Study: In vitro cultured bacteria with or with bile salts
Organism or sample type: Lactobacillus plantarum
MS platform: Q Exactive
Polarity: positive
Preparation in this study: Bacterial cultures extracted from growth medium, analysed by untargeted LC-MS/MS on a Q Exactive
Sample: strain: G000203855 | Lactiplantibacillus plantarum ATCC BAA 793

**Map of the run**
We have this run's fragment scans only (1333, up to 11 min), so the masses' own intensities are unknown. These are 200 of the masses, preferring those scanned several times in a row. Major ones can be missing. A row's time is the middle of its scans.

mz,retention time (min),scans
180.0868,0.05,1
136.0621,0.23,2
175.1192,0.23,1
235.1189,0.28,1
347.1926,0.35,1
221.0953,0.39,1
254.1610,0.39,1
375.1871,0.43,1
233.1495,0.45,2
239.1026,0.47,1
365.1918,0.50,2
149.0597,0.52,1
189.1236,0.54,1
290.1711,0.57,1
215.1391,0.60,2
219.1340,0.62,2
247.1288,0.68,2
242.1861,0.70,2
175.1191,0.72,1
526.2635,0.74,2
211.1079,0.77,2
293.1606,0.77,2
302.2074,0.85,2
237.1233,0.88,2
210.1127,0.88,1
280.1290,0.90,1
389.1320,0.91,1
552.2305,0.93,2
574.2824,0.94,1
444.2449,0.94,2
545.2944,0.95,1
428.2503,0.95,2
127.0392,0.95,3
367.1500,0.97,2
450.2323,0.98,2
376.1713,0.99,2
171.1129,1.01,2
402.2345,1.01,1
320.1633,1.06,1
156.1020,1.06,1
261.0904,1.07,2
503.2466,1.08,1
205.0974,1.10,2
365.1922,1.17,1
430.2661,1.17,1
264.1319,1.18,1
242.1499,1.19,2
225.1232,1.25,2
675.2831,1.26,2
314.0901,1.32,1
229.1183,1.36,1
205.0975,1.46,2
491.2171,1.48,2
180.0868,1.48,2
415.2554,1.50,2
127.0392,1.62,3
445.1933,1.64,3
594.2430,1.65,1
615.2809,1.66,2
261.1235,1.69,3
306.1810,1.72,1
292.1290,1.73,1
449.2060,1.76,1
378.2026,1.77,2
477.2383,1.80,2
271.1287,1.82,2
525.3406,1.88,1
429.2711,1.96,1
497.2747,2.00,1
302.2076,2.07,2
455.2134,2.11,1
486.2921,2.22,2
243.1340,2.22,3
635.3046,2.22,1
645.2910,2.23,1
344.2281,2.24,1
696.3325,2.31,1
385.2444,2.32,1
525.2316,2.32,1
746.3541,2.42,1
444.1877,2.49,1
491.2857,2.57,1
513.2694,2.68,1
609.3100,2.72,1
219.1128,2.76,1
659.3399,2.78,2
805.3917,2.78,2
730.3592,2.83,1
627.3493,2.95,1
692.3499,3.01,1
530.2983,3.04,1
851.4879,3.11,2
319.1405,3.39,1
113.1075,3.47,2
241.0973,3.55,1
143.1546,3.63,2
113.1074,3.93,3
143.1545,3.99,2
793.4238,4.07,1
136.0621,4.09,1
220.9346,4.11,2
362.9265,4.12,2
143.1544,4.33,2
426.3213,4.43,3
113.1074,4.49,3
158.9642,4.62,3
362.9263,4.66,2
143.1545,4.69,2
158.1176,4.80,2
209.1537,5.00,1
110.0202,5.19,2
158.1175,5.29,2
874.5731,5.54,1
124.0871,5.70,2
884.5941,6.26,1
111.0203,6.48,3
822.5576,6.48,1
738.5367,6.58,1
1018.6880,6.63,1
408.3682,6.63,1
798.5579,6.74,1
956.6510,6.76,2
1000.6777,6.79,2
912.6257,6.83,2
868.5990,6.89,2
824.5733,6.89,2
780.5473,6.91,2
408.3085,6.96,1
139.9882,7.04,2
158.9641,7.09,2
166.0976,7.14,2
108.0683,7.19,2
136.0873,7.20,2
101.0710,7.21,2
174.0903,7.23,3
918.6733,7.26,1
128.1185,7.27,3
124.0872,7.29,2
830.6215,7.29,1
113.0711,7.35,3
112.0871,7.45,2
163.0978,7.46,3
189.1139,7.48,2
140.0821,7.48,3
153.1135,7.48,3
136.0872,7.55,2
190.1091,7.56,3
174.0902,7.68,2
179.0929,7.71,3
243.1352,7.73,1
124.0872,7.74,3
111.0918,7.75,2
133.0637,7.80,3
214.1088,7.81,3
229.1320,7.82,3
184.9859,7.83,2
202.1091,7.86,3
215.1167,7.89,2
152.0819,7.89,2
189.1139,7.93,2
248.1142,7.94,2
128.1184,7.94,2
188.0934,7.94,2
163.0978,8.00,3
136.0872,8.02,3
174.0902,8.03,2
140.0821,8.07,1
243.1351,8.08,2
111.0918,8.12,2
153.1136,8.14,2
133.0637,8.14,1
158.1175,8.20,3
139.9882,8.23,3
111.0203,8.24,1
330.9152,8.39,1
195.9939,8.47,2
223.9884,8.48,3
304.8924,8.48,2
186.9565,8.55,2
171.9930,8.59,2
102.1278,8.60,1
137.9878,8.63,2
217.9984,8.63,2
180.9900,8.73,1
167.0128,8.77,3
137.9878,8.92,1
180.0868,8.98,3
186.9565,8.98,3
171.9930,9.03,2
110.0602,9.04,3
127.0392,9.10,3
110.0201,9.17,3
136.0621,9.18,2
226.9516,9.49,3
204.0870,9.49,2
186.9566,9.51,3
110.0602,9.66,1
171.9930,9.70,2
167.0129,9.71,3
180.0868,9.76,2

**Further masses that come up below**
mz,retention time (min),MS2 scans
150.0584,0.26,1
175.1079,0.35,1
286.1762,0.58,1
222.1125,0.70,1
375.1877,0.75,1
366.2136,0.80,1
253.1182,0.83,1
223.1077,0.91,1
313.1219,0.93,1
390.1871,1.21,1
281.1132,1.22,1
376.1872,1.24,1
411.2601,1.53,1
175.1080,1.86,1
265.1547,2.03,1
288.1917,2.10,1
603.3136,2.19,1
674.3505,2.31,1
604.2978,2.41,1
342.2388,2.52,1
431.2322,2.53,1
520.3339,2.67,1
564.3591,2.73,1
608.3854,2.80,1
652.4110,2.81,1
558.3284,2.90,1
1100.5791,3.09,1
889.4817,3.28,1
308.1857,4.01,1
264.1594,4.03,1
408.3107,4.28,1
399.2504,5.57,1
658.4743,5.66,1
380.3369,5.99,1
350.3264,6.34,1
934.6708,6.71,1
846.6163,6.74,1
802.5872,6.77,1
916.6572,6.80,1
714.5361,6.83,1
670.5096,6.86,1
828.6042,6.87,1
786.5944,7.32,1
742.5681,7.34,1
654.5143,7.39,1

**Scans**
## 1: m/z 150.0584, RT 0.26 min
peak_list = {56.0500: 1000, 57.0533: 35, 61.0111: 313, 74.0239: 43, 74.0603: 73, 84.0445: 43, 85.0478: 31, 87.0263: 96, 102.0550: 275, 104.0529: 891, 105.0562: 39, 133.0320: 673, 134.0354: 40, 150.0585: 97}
[M+H]+ of Methionine (C5H11NO2S); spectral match. CSCCC(N)C(=O)O. (Organic acids and derivatives / Carboxylic acids and derivatives).
Annotated peaks:
56.0500 C3H6N+
61.0111 C2H5S+
74.0239 C2H4NO2+
74.0603 C3H8NO+
84.0445 C4H6NO+
87.0263 C4H7S+
102.0550 C4H8NO2+
104.0529 C4H10NS+
133.0320 C5H9O2S+
150.0585 precursor

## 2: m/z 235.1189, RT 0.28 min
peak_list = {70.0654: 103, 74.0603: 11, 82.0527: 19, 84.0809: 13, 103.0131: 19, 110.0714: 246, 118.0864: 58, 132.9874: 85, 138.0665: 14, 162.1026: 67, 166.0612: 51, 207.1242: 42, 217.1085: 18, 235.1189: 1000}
[M+H]+ of C11H14N4O2, probably Cyclo(his-pro), O=C1C(Cc2cnc[nH]2)N=C(O)C2CCCN12. Class: Carboxylic acids and derivatives.
Annotated peaks:
70.0654 C4H8N+ pyrrolinium (proline/pyrrolidine immonium)
74.0603 C3H8NO+
84.0809 C5H10N+
110.0714 C5H8N3+ histidine immonium
118.0864 C5H12NO2+
138.0665 C6H8N3O+
162.1026 C9H12N3+
166.0612 C7H8N3O2+
207.1242 C10H15N4O+
217.1085 C11H13N4O+
235.1189 precursor
Candidates for C11H14N4O2 [M+H]+, with the chance of each:
Cyclo(his-pro), O=C1C(Cc2cnc[nH]2)N=C(O)C2CCCN12, p=0.83
something else, p=0.17

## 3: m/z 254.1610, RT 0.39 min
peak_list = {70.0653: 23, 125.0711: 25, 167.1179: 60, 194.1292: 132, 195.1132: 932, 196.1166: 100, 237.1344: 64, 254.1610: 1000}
Tentatively Verpacamide A, NC(N)=NCCCC1NC(=O)C2CCCN2C1=O or a related isomer (C11H19N5O2, [M+H]+). Class: Carboxylic acids and derivatives.
Annotated peaks:
167.1179 C9H15N2O+
194.1292 C10H16N3O+
195.1132 C10H15N2O2+
237.1344 C11H17N4O2+
254.1610 precursor

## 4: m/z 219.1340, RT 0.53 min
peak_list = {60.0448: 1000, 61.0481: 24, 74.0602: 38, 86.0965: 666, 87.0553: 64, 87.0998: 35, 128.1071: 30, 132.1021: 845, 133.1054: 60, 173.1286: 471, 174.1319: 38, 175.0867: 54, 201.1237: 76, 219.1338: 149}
[M+H]+ of Serylleucine (C9H18N2O4); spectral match. CC(C)CC(NC(=O)C(N)CO)C(=O)O Could also be Ser-Ile (CCC(C)C(NC(=O)C(N)CO)C(=O)O). Class: Carboxylic acids and derivatives.
Annotated peaks:
60.0448 C2H6NO+
86.0965 C5H12N+
87.0553 C3H7N2O+
128.1071 C7H14NO+
132.1021 C6H14NO2+
173.1286 C8H17N2O2+
201.1237 C9H17N2O3+
219.1338 precursor

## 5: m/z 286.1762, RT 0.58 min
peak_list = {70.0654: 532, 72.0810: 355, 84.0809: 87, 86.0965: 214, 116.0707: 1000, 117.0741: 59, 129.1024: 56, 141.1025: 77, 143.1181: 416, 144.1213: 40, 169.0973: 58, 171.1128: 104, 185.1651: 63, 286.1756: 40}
Tentatively Ala-Val-Pro, CC(N)C(=O)NC(C(=O)N1CCCC1C(=O)O)C(C)C or a related isomer (C13H23N3O4, [M+H]+). Class: Carboxylic acids and derivatives.
Annotated peaks:
70.0654 C4H8N+
72.0810 C4H10N+
84.0809 C5H10N+
86.0965 C5H12N+
116.0707 C5H10NO2+
129.1024 C6H13N2O+
141.1025 C7H13N2O+
143.1181 C7H15N2O+
169.0973 C8H13N2O2+
171.1128 C8H15N2O2+
185.1651 C10H21N2O+
286.1756 precursor
Candidates for C13H23N3O4 [M+H]+, with the chance of each:
Ala-Val-Pro, CC(N)C(=O)NC(C(=O)N1CCCC1C(=O)O)C(C)C, p=0.32
Val-Ala-Pro, CC(NC(=O)C(N)C(C)C)C(=O)N1CCCC1C(=O)O, p=0.04
CC(C)CC(N)C(=O)NCC(=O)N1CCCC1C(=O)O, p=0.04
something else, p=0.60

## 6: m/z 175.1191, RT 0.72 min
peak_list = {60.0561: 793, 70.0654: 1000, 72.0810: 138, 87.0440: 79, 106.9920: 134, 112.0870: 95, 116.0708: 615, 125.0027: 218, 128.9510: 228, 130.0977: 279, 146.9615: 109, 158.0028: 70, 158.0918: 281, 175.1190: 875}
Tentative: Arginine (C6H14N4O2, [M+H]+), N=C(N)NCCCC(N)C(=O)O, or a close isomer. (Carboxylic acids and derivatives).
Annotated peaks:
70.0654 C4H8N+
72.0810 C4H10N+
112.0870 C5H10N3+
116.0708 C5H10NO2+
130.0977 C5H12N3O+
158.0918 C6H12N3O2+
175.1190 precursor

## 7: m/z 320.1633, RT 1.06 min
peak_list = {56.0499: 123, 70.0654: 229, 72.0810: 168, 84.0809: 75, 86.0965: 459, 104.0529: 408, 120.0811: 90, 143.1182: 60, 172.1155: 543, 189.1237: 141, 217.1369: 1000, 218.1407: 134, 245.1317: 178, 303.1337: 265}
Tentatively Met-Leu-Gly, CSCCC(N)C(=O)NC(CC(C)C)C(=O)NCC(=O)O or a related isomer (C13H25N3O4S, [M+H]+). Class: Carboxylic acids and derivatives.
Annotated peaks:
56.0499 C3H6N+
70.0654 C4H8N+
72.0810 C4H10N+
84.0809 C5H10N+
86.0965 C5H12N+
104.0529 C4H10NS+
120.0811 C8H10N+
143.1182 C7H15N2O+
172.1155 C9H18NS+
189.1237 C8H17N2O3+
217.1369 C10H21N2OS+
245.1317 C11H21N2O2S+
Candidates for C13H25N3O4S [M+H]+, with the chance of each:
Met-Leu-Gly, CSCCC(N)C(=O)NC(CC(C)C)C(=O)NCC(=O)O, p=0.18
Met-Ile-Gly, CCC(C)C(NC(=O)C(N)CCSC)C(=O)NCC(=O)O, p=0.11
something else, p=0.71

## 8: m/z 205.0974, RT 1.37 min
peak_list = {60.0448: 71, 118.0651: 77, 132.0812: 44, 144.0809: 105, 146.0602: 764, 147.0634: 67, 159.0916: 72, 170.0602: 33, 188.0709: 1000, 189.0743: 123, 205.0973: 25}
[M+H]+ of Tryptophan (C11H12N2O2); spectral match. NC(Cc1c[nH]c2ccccc12)C(=O)O The isomer O=C(O)CNCc1c[nH]c2ccccc12 fits about as well. (Indoles and derivatives).
Annotated peaks:
118.0651 C8H8N+
132.0812 C9H10N+
144.0809 C10H10N+
146.0602 C9H8NO+
159.0916 C10H11N2+
170.0602 C11H8NO+
188.0709 C11H10NO2+
205.0973 precursor

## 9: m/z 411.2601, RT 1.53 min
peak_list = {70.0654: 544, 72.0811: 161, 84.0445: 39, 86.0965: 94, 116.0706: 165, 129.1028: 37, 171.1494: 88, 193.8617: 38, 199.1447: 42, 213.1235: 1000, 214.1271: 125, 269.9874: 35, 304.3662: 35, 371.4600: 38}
[M+H]+ of C20H34N4O5; probably CC(C)C(N)C(=O)NC(C(=O)N1CCCC1C(=O)N1CCCC1C(=O)O)C(C)C or a near isomer. Class: Polypeptides.
Annotated peaks:
70.0654 C4H8N+
72.0811 C4H10N+
86.0965 C5H12N+
116.0706 C5H10NO2+
171.1494 C9H19N2O+
199.1447 C10H19N2O2+
213.1235 C10H17N2O3+

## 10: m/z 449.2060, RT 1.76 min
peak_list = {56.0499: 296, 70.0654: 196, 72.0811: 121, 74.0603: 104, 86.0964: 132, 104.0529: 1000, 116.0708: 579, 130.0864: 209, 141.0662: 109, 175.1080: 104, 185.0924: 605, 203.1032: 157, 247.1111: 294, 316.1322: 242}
Tentatively CSCCC(NC(=O)C(NC(=O)C(N)C(C)O)C(C)O)C(=O)N1CCCC1C(=O)O or a related isomer (C18H32N4O7S, [M+H]+). Class: Carboxylic acids and derivatives.
Annotated peaks:
56.0499 C3H6N+
70.0654 C4H8N+
72.0811 C4H10N+
74.0603 C3H8NO+
86.0964 C5H12N+
104.0529 C4H10NS+
116.0708 C5H10NO2+
130.0864 C6H12NO2+
141.0662 C6H9N2O2+
175.1080 C7H15N2O3+
185.0924 C8H13N2O3+
203.1032 C8H15N2O4+
247.1111 C10H19N2O3S+
316.1322 C13H22N3O4S+

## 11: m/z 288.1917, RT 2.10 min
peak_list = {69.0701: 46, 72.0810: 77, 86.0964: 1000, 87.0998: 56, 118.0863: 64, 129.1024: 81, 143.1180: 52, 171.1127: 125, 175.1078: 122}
Tentatively Ile-Gly-Val, CCC(C)C(N)C(=O)NCC(=O)NC(C(=O)O)C(C)C or a related isomer (C13H25N3O4, [M+H]+). Class: Polypeptides.
Annotated peaks:
69.0701 C5H9+
72.0810 C4H10N+
86.0964 C5H12N+
118.0863 C5H12NO2+
129.1024 C6H13N2O+
143.1180 C7H15N2O+
171.1127 C8H15N2O2+
175.1078 C7H15N2O3+

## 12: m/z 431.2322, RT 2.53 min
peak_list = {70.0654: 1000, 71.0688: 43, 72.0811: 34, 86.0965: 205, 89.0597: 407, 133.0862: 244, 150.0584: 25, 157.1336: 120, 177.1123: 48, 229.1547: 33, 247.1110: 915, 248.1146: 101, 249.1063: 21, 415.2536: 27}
Tentatively CSCCC(NC(=O)C1CCCN1C(=O)C(CC(C)C)NC(=O)C(C)N)C(=O)O or a related isomer (C19H34N4O5S, [M+H]+). Class: Polypeptides.
Annotated peaks:
70.0654 C4H8N+
86.0965 C5H12N+
157.1336 C8H17N2O+
247.1110 C10H19N2O3S+
Candidates for C19H34N4O5S [M+H]+, with the chance of each:
CSCCC(NC(=O)C1CCCN1C(=O)C(CC(C)C)NC(=O)C(C)N)C(=O)O, p=0.14
CCC(C)C(NC(=O)C(C)N)C(=O)N1CCCC1C(=O)NC(CCSC)C(=O)O, p=0.12
something else, p=0.74

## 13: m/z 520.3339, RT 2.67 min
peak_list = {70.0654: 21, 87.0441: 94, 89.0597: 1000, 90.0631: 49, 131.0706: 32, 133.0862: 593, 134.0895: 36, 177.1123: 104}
undecaethylene glycol, C22H46O12, [M+NH4]+, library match (level 2). SMILES C(COCCO)OCCOCCOCCOCCOCCOCCOCCOCCOCCO. Belongs to Organic oxygen compounds > Organooxygen compounds.
Annotated peaks:
87.0441 C4H7O2+
89.0597 C4H9O2+ from *CCOCCO
131.0706 C6H11O3+
133.0862 C6H13O3+ from *CCOCCOCCO
177.1123 C8H17O4+ from *CCOCCOCCOCCO

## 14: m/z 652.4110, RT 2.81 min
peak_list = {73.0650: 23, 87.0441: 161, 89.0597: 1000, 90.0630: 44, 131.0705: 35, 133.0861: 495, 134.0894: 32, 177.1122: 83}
Level 3: C28H58O15 | [M+NH4]+ | HO-PEG14-OH or isomer | OCCOCCOCCOCCOCCOCCOCCOCCOCCOCCOCCOCCOCCOCCO.
Annotated peaks:
73.0650 C4H9O+
87.0441 C4H7O2+
89.0597 C4H9O2+
131.0705 C6H11O3+
133.0861 C6H13O3+
177.1122 C8H17O4+

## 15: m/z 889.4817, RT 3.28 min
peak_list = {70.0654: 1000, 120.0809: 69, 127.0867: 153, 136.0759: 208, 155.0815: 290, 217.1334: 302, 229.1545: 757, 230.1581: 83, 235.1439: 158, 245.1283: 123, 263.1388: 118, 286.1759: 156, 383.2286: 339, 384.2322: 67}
Tentatively CCC(C)C(NC(=O)C1CCCN1C(=O)CNC(=O)C1CCCN1C(=O)C(Cc1ccccc1)NC(=O)C1CCCN1C(=O)C(Cc1ccc(O)cc1)NC(=O)C(N)C(C)C)C(=O)O or a related isomer (C46H64N8O10, [M+H]+). Class: Carboxylic acids and derivatives.
Annotated peaks:
70.0654 C4H8N+
120.0809 C8H10N+
127.0867 C6H11N2O+
136.0759 C8H10NO+
155.0815 C7H11N2O2+
217.1334 C13H17N2O+
229.1545 C11H21N2O3+
235.1439 C13H19N2O2+
245.1283 C14H17N2O2+
263.1388 C14H19N2O3+
286.1759 C13H24N3O4+
Candidates for C46H64N8O10 [M+H]+, with the chance of each:
CCC(C)C(NC(=O)C1CCCN1C(=O)CNC(=O)C1CCCN1C(=O)C(Cc1ccccc1)NC(=O)C1CCCN1C(=O)C(Cc1ccc(O)cc1)NC(=O)C(N)C(C)C)C(=O)O, p=0.23
CCC(C)C(NC(=O)C1CCCN1C(=O)CNC(=O)C1CCCN1C(=O)C(Cc1ccccc1)NC(=O)C1CCCN1C(=O)C(NC(=O)C(N)Cc1ccc(O)cc1)C(C)C)C(=O)O (in silico), p=0.03
something else, p=0.74

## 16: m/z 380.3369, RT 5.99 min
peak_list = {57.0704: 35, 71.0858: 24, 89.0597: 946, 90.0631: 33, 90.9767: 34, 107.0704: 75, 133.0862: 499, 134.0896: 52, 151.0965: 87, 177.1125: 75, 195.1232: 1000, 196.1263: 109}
Tentatively 3,6,9,12-Tetraoxatetracosan-1-ol, CCCCCCCCCCCCOCCOCCOCCOCCO or a related isomer (C20H42O5, [M+NH4]+). Class: Organooxygen compounds.
Annotated peaks:
107.0704 C4H11O3+
151.0965 C6H15O4+
195.1232 C8H19O5+

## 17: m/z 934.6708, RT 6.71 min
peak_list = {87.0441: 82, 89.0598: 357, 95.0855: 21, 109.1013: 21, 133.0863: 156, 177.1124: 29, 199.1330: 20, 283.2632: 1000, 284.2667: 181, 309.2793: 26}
[M+NH4]+ of C46H92O17; probably CCCCCCCCCCCCCCCC(=O)OCCOCCOCCOCCOCCOCCOCCOCCOCCOCCOCCOCCOCCOCCOCCO or a near isomer. Class: Fatty Acyls.
Annotated peaks:
87.0441 C4H7O2+
89.0598 C4H9O2+
133.0863 C6H13O3+
283.2632 C18H35O2+

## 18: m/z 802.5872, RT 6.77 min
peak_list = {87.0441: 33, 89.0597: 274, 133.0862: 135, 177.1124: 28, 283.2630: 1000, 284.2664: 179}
[M+NH4]+ of C40H80O14; probably CCCCCCCCCCCCCCCC(=O)OCCOCCOCCOCCOCCOCCOCCOCCOCCOCCOCCOCCO or a near isomer. Class: Fatty Acyls.
Annotated peaks:
89.0597 C4H9O2+
133.0862 C6H13O3+
283.2630 C18H35O2+

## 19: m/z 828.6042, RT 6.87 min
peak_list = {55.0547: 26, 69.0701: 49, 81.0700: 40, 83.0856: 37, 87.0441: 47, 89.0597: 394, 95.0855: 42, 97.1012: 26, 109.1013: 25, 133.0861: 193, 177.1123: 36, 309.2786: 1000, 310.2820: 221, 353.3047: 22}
Tentatively CCCCCCCCC=CCCCCCCCC(=O)OCCOCCOCCOCCOCCOCCOCCOCCOCCOCCOCCOCCO or a related isomer (C42H82O14, [M+NH4]+).
Annotated peaks:
69.0701 C5H9+
81.0700 C6H9+
87.0441 C4H7O2+
89.0597 C4H9O2+
95.0855 C7H11+
133.0861 C6H13O3+
309.2786 C20H37O2+

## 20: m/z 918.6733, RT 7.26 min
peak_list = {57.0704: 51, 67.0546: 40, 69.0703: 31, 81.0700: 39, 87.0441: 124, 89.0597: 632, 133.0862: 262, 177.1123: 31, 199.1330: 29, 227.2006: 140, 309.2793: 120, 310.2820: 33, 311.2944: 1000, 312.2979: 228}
Tentatively CCCCCCCCCCCCCCCCCC(=O)OCCOCCOCCOCCOCCOCCOCCOCCOCCOCCOCCOCCOCCOCCO or a related isomer (C46H92O16, [M+NH4]+). Class: Fatty Acyls.
Annotated peaks:
57.0704 C4H9+
87.0441 C4H7O2+
89.0597 C4H9O2+
133.0862 C6H13O3+
227.2006 C14H27O2+
309.2793 C20H37O2+
311.2944 C20H39O2+

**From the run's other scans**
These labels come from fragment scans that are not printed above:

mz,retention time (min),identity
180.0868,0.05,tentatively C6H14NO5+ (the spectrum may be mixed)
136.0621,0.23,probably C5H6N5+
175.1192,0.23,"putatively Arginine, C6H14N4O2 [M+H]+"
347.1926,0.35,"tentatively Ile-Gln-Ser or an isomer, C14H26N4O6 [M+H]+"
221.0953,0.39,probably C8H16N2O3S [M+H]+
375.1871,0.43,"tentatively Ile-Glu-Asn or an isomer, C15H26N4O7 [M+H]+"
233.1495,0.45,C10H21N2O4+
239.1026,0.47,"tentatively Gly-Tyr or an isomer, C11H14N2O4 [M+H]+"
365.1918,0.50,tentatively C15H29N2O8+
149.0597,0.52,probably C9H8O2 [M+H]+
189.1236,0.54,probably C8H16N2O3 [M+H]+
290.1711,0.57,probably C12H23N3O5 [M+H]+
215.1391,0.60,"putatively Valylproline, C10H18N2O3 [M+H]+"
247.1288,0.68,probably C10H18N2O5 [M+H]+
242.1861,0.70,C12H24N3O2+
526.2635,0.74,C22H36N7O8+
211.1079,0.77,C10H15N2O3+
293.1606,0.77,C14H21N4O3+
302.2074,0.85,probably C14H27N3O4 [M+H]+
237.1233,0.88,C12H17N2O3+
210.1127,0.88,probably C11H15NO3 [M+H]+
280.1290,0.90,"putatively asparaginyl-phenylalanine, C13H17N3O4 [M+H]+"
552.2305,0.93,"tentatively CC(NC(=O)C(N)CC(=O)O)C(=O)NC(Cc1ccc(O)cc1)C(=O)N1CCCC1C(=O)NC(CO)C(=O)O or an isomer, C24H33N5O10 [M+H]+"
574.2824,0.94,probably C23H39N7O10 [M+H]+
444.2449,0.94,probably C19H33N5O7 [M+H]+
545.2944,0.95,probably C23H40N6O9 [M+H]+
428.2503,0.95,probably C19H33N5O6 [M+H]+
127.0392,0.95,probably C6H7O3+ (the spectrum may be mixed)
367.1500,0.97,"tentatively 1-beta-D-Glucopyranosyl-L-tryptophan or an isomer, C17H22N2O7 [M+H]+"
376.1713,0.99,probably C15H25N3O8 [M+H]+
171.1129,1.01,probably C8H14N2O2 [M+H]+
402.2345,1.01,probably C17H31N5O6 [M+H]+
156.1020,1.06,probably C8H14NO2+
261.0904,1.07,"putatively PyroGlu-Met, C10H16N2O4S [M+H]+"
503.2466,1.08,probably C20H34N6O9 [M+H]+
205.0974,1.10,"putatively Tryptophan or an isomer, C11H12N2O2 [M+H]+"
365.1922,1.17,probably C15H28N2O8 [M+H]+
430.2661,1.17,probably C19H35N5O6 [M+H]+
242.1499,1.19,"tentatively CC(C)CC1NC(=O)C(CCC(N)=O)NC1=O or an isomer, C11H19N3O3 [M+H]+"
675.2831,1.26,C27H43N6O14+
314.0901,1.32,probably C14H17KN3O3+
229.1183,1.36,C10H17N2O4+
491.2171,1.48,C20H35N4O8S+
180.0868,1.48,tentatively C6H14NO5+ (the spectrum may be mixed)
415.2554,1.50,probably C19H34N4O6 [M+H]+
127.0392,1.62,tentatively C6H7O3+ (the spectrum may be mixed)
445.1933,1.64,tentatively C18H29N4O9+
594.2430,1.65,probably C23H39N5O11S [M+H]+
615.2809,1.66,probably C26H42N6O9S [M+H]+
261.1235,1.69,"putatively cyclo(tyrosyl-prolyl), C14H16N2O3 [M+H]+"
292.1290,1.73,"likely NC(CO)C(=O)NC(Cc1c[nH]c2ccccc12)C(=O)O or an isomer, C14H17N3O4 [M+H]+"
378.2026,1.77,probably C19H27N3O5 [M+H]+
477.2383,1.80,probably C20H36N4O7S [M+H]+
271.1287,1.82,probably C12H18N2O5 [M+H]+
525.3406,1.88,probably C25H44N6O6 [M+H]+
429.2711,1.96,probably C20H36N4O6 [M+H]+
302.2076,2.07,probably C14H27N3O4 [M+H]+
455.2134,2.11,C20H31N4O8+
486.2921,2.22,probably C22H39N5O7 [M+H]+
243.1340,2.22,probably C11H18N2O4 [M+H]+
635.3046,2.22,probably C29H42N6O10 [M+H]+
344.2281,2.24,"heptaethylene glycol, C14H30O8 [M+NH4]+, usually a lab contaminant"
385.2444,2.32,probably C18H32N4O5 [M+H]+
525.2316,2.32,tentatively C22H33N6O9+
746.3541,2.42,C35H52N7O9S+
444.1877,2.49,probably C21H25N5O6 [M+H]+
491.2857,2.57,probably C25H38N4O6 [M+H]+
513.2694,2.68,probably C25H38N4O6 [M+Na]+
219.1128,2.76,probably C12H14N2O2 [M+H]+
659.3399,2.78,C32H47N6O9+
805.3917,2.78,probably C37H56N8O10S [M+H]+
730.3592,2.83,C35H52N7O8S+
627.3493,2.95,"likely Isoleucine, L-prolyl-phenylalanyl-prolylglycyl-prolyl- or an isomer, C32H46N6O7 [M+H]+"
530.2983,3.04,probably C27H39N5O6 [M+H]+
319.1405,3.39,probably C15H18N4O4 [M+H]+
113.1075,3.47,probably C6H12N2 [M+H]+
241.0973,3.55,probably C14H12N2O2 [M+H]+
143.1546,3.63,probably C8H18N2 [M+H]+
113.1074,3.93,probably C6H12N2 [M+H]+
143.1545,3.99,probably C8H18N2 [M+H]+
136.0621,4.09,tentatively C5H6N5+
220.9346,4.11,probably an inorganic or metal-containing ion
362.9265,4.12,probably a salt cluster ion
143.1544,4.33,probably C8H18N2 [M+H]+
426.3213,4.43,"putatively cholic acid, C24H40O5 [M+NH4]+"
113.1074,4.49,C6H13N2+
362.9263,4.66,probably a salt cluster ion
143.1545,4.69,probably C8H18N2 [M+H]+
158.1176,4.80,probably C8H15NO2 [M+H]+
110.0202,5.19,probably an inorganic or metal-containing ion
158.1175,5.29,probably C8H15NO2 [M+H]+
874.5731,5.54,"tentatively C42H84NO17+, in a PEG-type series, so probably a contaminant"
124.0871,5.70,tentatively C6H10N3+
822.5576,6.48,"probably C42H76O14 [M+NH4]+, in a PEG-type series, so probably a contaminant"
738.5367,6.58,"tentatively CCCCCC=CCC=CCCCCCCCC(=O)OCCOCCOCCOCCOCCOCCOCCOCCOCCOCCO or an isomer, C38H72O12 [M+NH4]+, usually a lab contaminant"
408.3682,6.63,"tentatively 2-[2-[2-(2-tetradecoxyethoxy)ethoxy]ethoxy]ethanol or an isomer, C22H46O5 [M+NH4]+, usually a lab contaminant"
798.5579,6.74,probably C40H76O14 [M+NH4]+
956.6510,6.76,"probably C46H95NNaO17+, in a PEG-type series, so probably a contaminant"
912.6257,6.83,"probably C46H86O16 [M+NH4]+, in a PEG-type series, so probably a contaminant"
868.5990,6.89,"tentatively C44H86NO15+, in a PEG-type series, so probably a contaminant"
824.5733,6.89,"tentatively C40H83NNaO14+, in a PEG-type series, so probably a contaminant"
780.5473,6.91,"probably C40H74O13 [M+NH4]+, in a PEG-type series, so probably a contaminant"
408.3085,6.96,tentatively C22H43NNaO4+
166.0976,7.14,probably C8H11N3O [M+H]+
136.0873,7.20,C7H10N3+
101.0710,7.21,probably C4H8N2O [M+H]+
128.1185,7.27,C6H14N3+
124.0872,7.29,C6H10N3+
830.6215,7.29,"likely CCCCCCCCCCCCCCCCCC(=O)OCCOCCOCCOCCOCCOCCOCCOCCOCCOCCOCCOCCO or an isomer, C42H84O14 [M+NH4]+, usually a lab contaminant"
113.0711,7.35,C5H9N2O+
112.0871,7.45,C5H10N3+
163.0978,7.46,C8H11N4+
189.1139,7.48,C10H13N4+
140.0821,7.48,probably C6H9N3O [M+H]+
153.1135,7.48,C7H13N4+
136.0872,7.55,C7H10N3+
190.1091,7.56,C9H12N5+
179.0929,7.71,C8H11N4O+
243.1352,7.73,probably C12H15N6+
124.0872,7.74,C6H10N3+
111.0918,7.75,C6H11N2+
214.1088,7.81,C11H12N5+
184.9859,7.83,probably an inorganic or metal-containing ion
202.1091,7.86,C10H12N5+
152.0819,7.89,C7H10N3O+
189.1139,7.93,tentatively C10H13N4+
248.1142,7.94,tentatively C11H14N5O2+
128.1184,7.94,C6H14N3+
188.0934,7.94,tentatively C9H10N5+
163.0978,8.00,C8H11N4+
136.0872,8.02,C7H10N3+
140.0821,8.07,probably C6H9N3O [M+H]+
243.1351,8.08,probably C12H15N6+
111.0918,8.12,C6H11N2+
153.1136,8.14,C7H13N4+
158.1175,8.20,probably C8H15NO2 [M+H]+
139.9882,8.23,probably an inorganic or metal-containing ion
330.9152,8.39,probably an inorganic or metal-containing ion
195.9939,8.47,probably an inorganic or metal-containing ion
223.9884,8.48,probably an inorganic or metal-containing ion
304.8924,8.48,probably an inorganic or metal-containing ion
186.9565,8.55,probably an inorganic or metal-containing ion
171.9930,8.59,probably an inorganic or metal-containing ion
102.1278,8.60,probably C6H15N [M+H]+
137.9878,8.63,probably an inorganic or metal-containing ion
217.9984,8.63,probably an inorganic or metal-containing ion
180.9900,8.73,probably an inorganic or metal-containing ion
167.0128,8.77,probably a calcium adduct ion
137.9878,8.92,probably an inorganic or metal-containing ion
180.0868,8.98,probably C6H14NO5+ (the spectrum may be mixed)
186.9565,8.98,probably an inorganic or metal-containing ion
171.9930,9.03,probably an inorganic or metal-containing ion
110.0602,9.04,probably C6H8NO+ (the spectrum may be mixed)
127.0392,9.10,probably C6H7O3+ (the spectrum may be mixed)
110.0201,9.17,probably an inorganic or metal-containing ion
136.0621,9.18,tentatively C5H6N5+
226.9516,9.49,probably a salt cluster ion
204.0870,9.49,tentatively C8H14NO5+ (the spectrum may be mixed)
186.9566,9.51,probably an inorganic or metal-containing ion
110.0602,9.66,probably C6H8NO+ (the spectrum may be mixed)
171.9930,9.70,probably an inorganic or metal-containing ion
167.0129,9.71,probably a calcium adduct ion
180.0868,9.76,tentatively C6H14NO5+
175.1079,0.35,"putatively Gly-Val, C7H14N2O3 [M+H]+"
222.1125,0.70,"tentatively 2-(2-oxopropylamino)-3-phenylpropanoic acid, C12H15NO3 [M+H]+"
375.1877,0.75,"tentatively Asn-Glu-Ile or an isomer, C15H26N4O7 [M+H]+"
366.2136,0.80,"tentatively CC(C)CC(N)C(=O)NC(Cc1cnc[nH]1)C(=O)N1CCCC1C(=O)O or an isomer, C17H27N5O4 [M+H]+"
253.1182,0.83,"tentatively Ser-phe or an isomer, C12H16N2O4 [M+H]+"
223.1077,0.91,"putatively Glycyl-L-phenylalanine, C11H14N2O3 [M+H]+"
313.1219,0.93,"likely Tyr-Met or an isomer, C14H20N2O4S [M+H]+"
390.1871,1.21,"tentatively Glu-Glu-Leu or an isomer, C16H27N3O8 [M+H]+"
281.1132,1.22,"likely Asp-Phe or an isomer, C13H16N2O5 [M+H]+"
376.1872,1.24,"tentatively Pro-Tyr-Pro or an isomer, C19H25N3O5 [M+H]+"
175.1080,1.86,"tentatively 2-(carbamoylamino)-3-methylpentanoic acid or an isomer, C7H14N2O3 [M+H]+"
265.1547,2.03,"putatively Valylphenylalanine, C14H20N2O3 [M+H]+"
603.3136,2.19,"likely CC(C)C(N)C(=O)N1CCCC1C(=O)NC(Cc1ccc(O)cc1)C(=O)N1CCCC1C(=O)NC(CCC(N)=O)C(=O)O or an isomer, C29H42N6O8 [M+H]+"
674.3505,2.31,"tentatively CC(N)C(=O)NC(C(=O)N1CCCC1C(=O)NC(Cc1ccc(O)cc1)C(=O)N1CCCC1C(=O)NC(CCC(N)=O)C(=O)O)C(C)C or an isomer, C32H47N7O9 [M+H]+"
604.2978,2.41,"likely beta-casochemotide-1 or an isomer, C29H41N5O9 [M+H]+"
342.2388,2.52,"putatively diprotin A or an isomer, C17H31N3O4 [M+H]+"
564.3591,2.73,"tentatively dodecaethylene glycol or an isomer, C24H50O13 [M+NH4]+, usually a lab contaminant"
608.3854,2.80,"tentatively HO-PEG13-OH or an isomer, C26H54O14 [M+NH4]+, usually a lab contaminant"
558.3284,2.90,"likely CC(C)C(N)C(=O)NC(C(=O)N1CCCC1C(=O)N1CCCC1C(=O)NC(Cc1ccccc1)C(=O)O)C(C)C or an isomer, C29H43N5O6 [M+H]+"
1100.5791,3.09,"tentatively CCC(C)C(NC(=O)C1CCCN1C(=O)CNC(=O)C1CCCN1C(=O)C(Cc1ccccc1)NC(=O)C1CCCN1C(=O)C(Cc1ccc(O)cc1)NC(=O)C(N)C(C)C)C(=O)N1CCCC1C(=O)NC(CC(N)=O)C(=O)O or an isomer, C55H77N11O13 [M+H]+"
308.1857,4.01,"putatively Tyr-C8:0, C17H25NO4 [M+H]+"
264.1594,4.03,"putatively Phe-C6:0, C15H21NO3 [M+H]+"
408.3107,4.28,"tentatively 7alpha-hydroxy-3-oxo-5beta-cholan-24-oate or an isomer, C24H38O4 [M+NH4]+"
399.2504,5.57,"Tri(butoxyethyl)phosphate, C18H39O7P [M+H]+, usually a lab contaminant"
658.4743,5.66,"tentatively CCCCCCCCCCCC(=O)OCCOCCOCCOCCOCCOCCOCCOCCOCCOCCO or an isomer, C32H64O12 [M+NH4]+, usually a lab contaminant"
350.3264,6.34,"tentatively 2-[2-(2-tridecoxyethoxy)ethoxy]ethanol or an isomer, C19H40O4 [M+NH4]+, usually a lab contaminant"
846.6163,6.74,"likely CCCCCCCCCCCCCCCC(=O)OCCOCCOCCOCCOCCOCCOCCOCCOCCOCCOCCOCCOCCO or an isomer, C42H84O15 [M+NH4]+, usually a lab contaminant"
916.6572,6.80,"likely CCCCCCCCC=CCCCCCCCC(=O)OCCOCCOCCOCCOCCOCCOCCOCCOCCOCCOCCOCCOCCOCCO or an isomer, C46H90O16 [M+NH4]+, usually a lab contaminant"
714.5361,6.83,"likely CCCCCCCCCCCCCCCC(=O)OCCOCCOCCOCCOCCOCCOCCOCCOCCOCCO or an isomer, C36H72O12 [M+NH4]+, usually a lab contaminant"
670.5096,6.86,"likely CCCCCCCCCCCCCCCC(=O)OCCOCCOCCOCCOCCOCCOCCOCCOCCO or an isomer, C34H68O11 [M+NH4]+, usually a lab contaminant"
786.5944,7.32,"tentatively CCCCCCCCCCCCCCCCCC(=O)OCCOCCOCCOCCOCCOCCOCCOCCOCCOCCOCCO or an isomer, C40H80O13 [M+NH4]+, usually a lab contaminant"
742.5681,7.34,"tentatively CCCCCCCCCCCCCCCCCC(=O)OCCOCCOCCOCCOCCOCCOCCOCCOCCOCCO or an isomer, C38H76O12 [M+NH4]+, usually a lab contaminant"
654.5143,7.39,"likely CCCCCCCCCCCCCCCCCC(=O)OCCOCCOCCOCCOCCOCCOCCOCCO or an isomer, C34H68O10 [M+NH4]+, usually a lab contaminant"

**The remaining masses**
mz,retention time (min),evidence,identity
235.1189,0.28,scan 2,"likely Cyclo(his-pro), C11H14N4O2 [M+H]+"
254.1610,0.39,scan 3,"tentatively Verpacamide A or an isomer, C11H19N5O2 [M+H]+"
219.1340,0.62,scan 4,"putatively Serylleucine or an isomer, C9H18N2O4 [M+H]+"
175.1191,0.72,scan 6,"tentatively Arginine or an isomer, C6H14N4O2 [M+H]+"
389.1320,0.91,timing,probably [M+Na]+ of the molecule that gives 367.1500 (tentatively 1-beta-D-Glucopyranosyl-L-tryptophan or an isomer)
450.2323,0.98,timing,probably [M+Na]+ of the molecule that gives 428.2503 (C19H33N5O6)
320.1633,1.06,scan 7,"tentatively Met-Leu-Gly or an isomer, C13H25N3O4S [M+H]+"
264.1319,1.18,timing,probably [M+Na]+ of the molecule that gives 242.1499 (tentatively CC(C)CC1NC(=O)C(CCC(N)=O)NC1=O or an isomer)
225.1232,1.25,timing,probably [M+H-NH3]+ of the molecule that gives 242.1499 (tentatively CC(C)CC1NC(=O)C(CCC(N)=O)NC1=O or an isomer)
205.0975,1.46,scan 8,"putatively Tryptophan or an isomer, C11H12N2O2 [M+H]+"
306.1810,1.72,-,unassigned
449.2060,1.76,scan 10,"tentatively CSCCC(NC(=O)C(NC(=O)C(N)C(C)O)C(C)O)C(=O)N1CCCC1C(=O)O or an isomer, C18H32N4O7S [M+H]+"
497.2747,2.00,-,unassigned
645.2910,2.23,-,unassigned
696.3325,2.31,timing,probably [M+Na]+ of the molecule that gives 674.3505 (C32H47N7O9)
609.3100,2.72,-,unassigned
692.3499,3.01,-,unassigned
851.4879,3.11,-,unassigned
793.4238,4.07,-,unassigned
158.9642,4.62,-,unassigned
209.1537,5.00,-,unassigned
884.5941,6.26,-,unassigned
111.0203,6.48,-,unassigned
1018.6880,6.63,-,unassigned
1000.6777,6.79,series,"probably an ethoxylated polymer, one of a series with steps of C2H4O"
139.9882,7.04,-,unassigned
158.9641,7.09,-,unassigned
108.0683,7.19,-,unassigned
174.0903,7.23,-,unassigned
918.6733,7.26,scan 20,"tentatively CCCCCCCCCCCCCCCCCC(=O)OCCOCCOCCOCCOCCOCCOCCOCCOCCOCCOCCOCCOCCOCCO or an isomer, C46H92O16 [M+NH4]+, usually a lab contaminant"
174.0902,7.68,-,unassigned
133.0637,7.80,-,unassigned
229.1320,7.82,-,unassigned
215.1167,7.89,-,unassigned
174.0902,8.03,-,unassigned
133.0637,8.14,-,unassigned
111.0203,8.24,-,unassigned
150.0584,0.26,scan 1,"putatively Methionine, C5H11NO2S [M+H]+"
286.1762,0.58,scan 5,"tentatively Ala-Val-Pro or an isomer, C13H23N3O4 [M+H]+"
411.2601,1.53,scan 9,"likely CC(C)C(N)C(=O)NC(C(=O)N1CCCC1C(=O)N1CCCC1C(=O)O)C(C)C or an isomer, C20H34N4O5 [M+H]+"
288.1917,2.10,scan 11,"tentatively Ile-Gly-Val or an isomer, C13H25N3O4 [M+H]+"
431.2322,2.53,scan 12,"tentatively CSCCC(NC(=O)C1CCCN1C(=O)C(CC(C)C)NC(=O)C(C)N)C(=O)O or an isomer, C19H34N4O5S [M+H]+"
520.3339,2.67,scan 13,"putatively undecaethylene glycol, C22H46O12 [M+NH4]+, usually a lab contaminant"
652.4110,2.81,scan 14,"tentatively HO-PEG14-OH or an isomer, C28H58O15 [M+NH4]+, usually a lab contaminant"
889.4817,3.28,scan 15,"tentatively CCC(C)C(NC(=O)C1CCCN1C(=O)CNC(=O)C1CCCN1C(=O)C(Cc1ccccc1)NC(=O)C1CCCN1C(=O)C(Cc1ccc(O)cc1)NC(=O)C(N)C(C)C)C(=O)O or an isomer, C46H64N8O10 [M+H]+"
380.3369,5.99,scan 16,"tentatively 3,6,9,12-Tetraoxatetracosan-1-ol or an isomer, C20H42O5 [M+NH4]+, usually a lab contaminant"
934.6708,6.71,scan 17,"likely CCCCCCCCCCCCCCCC(=O)OCCOCCOCCOCCOCCOCCOCCOCCOCCOCCOCCOCCOCCOCCOCCO or an isomer, C46H92O17 [M+NH4]+, usually a lab contaminant"
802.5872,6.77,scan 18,"likely CCCCCCCCCCCCCCCC(=O)OCCOCCOCCOCCOCCOCCOCCOCCOCCOCCOCCOCCO or an isomer, C40H80O14 [M+NH4]+, usually a lab contaminant"
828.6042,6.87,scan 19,"tentatively CCCCCCCCC=CCCCCCCCC(=O)OCCOCCOCCOCCOCCOCCOCCOCCOCCOCCOCCOCCO or an isomer, C42H82O14 [M+NH4]+, usually a lab contaminant"

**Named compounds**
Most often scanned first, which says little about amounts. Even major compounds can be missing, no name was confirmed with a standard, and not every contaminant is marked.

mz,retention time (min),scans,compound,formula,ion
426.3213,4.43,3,putatively cholic acid,C24H40O5,[M+NH4]+
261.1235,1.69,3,putatively cyclo(tyrosyl-prolyl),C14H16N2O3,[M+H]+
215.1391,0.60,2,putatively Valylproline,C10H18N2O3,[M+H]+
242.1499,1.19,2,tentatively CC(C)CC1NC(=O)C(CCC(N)=O)NC1=O or an isomer,C11H19N3O3,[M+H]+
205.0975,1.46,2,putatively Tryptophan or an isomer,C11H12N2O2,[M+H]+
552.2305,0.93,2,tentatively CC(NC(=O)C(N)CC(=O)O)C(=O)NC(Cc1ccc(O)cc1)C(=O)N1CCCC1C(=O)NC(CO)C(=O)O or an isomer,C24H33N5O10,[M+H]+
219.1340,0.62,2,putatively Serylleucine or an isomer,C9H18N2O4,[M+H]+
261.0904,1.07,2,putatively PyroGlu-Met,C10H16N2O4S,[M+H]+
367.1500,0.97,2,tentatively 1-beta-D-Glucopyranosyl-L-tryptophan or an isomer,C17H22N2O7,[M+H]+
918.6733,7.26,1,"tentatively CCCCCCCCCCCCCCCCCC(=O)OCCOCCOCCOCCOCCOCCOCCOCCOCCOCCOCCOCCOCCOCCO or an isomer, usually a lab contaminant",C46H92O16,[M+NH4]+
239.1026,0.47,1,tentatively Gly-Tyr or an isomer,C11H14N2O4,[M+H]+
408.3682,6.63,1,"tentatively 2-[2-[2-(2-tetradecoxyethoxy)ethoxy]ethoxy]ethanol or an isomer, usually a lab contaminant",C22H46O5,[M+NH4]+
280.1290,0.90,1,putatively asparaginyl-phenylalanine,C13H17N3O4,[M+H]+
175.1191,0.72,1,tentatively Arginine or an isomer,C6H14N4O2,[M+H]+
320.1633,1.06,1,tentatively Met-Leu-Gly or an isomer,C13H25N3O4S,[M+H]+
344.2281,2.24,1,"heptaethylene glycol, usually a lab contaminant",C14H30O8,[M+NH4]+
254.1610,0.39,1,tentatively Verpacamide A or an isomer,C11H19N5O2,[M+H]+
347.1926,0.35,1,tentatively Ile-Gln-Ser or an isomer,C14H26N4O6,[M+H]+
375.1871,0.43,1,tentatively Ile-Glu-Asn or an isomer,C15H26N4O7,[M+H]+
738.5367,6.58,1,"tentatively CCCCCC=CCC=CCCCCCCCC(=O)OCCOCCOCCOCCOCCOCCOCCOCCOCCOCCO or an isomer, usually a lab contaminant",C38H72O12,[M+NH4]+
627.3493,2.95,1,"likely Isoleucine, L-prolyl-phenylalanyl-prolylglycyl-prolyl- or an isomer",C32H46N6O7,[M+H]+
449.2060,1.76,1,tentatively CSCCC(NC(=O)C(NC(=O)C(N)C(C)O)C(C)O)C(=O)N1CCCC1C(=O)O or an isomer,C18H32N4O7S,[M+H]+
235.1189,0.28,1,likely Cyclo(his-pro),C11H14N4O2,[M+H]+
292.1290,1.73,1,likely NC(CO)C(=O)NC(Cc1c[nH]c2ccccc12)C(=O)O or an isomer,C14H17N3O4,[M+H]+
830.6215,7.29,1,"likely CCCCCCCCCCCCCCCCCC(=O)OCCOCCOCCOCCOCCOCCOCCOCCOCCOCCOCCOCCO or an isomer, usually a lab contaminant",C42H84O14,[M+NH4]+
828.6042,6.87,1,"tentatively CCCCCCCCC=CCCCCCCCC(=O)OCCOCCOCCOCCOCCOCCOCCOCCOCCOCCOCCOCCO or an isomer, usually a lab contaminant",C42H82O14,[M+NH4]+
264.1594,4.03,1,putatively Phe-C6:0,C15H21NO3,[M+H]+
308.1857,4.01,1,putatively Tyr-C8:0,C17H25NO4,[M+H]+
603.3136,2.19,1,likely CC(C)C(N)C(=O)N1CCCC1C(=O)NC(Cc1ccc(O)cc1)C(=O)N1CCCC1C(=O)NC(CCC(N)=O)C(=O)O or an isomer,C29H42N6O8,[M+H]+
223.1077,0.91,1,putatively Glycyl-L-phenylalanine,C11H14N2O3,[M+H]+
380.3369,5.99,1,"tentatively 3,6,9,12-Tetraoxatetracosan-1-ol or an isomer, usually a lab contaminant",C20H42O5,[M+NH4]+
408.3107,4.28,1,tentatively 7alpha-hydroxy-3-oxo-5beta-cholan-24-oate or an isomer,C24H38O4,[M+NH4]+
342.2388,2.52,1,putatively diprotin A or an isomer,C17H31N3O4,[M+H]+
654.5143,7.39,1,"likely CCCCCCCCCCCCCCCCCC(=O)OCCOCCOCCOCCOCCOCCOCCOCCO or an isomer, usually a lab contaminant",C34H68O10,[M+NH4]+
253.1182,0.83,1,tentatively Ser-phe or an isomer,C12H16N2O4,[M+H]+
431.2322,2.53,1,tentatively CSCCC(NC(=O)C1CCCN1C(=O)C(CC(C)C)NC(=O)C(C)N)C(=O)O or an isomer,C19H34N4O5S,[M+H]+
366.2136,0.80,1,tentatively CC(C)CC(N)C(=O)NC(Cc1cnc[nH]1)C(=O)N1CCCC1C(=O)O or an isomer,C17H27N5O4,[M+H]+
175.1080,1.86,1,tentatively 2-(carbamoylamino)-3-methylpentanoic acid or an isomer,C7H14N2O3,[M+H]+
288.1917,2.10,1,tentatively Ile-Gly-Val or an isomer,C13H25N3O4,[M+H]+
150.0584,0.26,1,putatively Methionine,C5H11NO2S,[M+H]+
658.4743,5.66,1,"tentatively CCCCCCCCCCCC(=O)OCCOCCOCCOCCOCCOCCOCCOCCOCCOCCO or an isomer, usually a lab contaminant",C32H64O12,[M+NH4]+
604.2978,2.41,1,likely beta-casochemotide-1 or an isomer,C29H41N5O9,[M+H]+
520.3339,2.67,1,"putatively undecaethylene glycol, usually a lab contaminant",C22H46O12,[M+NH4]+
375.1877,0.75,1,tentatively Asn-Glu-Ile or an isomer,C15H26N4O7,[M+H]+
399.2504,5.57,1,"Tri(butoxyethyl)phosphate, usually a lab contaminant",C18H39O7P,[M+H]+
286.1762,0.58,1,tentatively Ala-Val-Pro or an isomer,C13H23N3O4,[M+H]+
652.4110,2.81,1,"tentatively HO-PEG14-OH or an isomer, usually a lab contaminant",C28H58O15,[M+NH4]+
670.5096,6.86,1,"likely CCCCCCCCCCCCCCCC(=O)OCCOCCOCCOCCOCCOCCOCCOCCOCCO or an isomer, usually a lab contaminant",C34H68O11,[M+NH4]+
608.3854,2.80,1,"tentatively HO-PEG13-OH or an isomer, usually a lab contaminant",C26H54O14,[M+NH4]+
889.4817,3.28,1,tentatively CCC(C)C(NC(=O)C1CCCN1C(=O)CNC(=O)C1CCCN1C(=O)C(Cc1ccccc1)NC(=O)C1CCCN1C(=O)C(Cc1ccc(O)cc1)NC(=O)C(N)C(C)C)C(=O)O or an isomer,C46H64N8O10,[M+H]+
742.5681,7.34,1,"tentatively CCCCCCCCCCCCCCCCCC(=O)OCCOCCOCCOCCOCCOCCOCCOCCOCCOCCO or an isomer, usually a lab contaminant",C38H76O12,[M+NH4]+
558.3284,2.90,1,likely CC(C)C(N)C(=O)NC(C(=O)N1CCCC1C(=O)N1CCCC1C(=O)NC(Cc1ccccc1)C(=O)O)C(C)C or an isomer,C29H43N5O6,[M+H]+
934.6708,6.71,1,"likely CCCCCCCCCCCCCCCC(=O)OCCOCCOCCOCCOCCOCCOCCOCCOCCOCCOCCOCCOCCOCCOCCO or an isomer, usually a lab contaminant",C46H92O17,[M+NH4]+
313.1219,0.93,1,likely Tyr-Met or an isomer,C14H20N2O4S,[M+H]+
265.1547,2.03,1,putatively Valylphenylalanine,C14H20N2O3,[M+H]+
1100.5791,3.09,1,tentatively CCC(C)C(NC(=O)C1CCCN1C(=O)CNC(=O)C1CCCN1C(=O)C(Cc1ccccc1)NC(=O)C1CCCN1C(=O)C(Cc1ccc(O)cc1)NC(=O)C(N)C(C)C)C(=O)N1CCCC1C(=O)NC(CC(N)=O)C(=O)O or an isomer,C55H77N11O13,[M+H]+
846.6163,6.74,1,"likely CCCCCCCCCCCCCCCC(=O)OCCOCCOCCOCCOCCOCCOCCOCCOCCOCCOCCOCCOCCO or an isomer, usually a lab contaminant",C42H84O15,[M+NH4]+
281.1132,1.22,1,likely Asp-Phe or an isomer,C13H16N2O5,[M+H]+
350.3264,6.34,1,"tentatively 2-[2-(2-tridecoxyethoxy)ethoxy]ethanol or an isomer, usually a lab contaminant",C19H40O4,[M+NH4]+
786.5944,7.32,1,"tentatively CCCCCCCCCCCCCCCCCC(=O)OCCOCCOCCOCCOCCOCCOCCOCCOCCOCCOCCO or an isomer, usually a lab contaminant",C40H80O13,[M+NH4]+
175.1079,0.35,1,putatively Gly-Val,C7H14N2O3,[M+H]+
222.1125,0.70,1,tentatively 2-(2-oxopropylamino)-3-phenylpropanoic acid,C12H15NO3,[M+H]+
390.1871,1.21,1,tentatively Glu-Glu-Leu or an isomer,C16H27N3O8,[M+H]+
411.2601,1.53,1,likely CC(C)C(N)C(=O)NC(C(=O)N1CCCC1C(=O)N1CCCC1C(=O)O)C(C)C or an isomer,C20H34N4O5,[M+H]+
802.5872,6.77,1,"likely CCCCCCCCCCCCCCCC(=O)OCCOCCOCCOCCOCCOCCOCCOCCOCCOCCOCCOCCO or an isomer, usually a lab contaminant",C40H80O14,[M+NH4]+
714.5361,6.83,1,"likely CCCCCCCCCCCCCCCC(=O)OCCOCCOCCOCCOCCOCCOCCOCCOCCOCCO or an isomer, usually a lab contaminant",C36H72O12,[M+NH4]+
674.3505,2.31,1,tentatively CC(N)C(=O)NC(C(=O)N1CCCC1C(=O)NC(Cc1ccc(O)cc1)C(=O)N1CCCC1C(=O)NC(CCC(N)=O)C(=O)O)C(C)C or an isomer,C32H47N7O9,[M+H]+
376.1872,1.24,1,tentatively Pro-Tyr-Pro or an isomer,C19H25N3O5,[M+H]+
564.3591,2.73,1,"tentatively dodecaethylene glycol or an isomer, usually a lab contaminant",C24H50O13,[M+NH4]+
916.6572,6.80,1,"likely CCCCCCCCC=CCCCCCCCC(=O)OCCOCCOCCOCCOCCOCCOCCOCCOCCOCCOCCOCCOCCOCCO or an isomer, usually a lab contaminant",C46H90O16,[M+NH4]+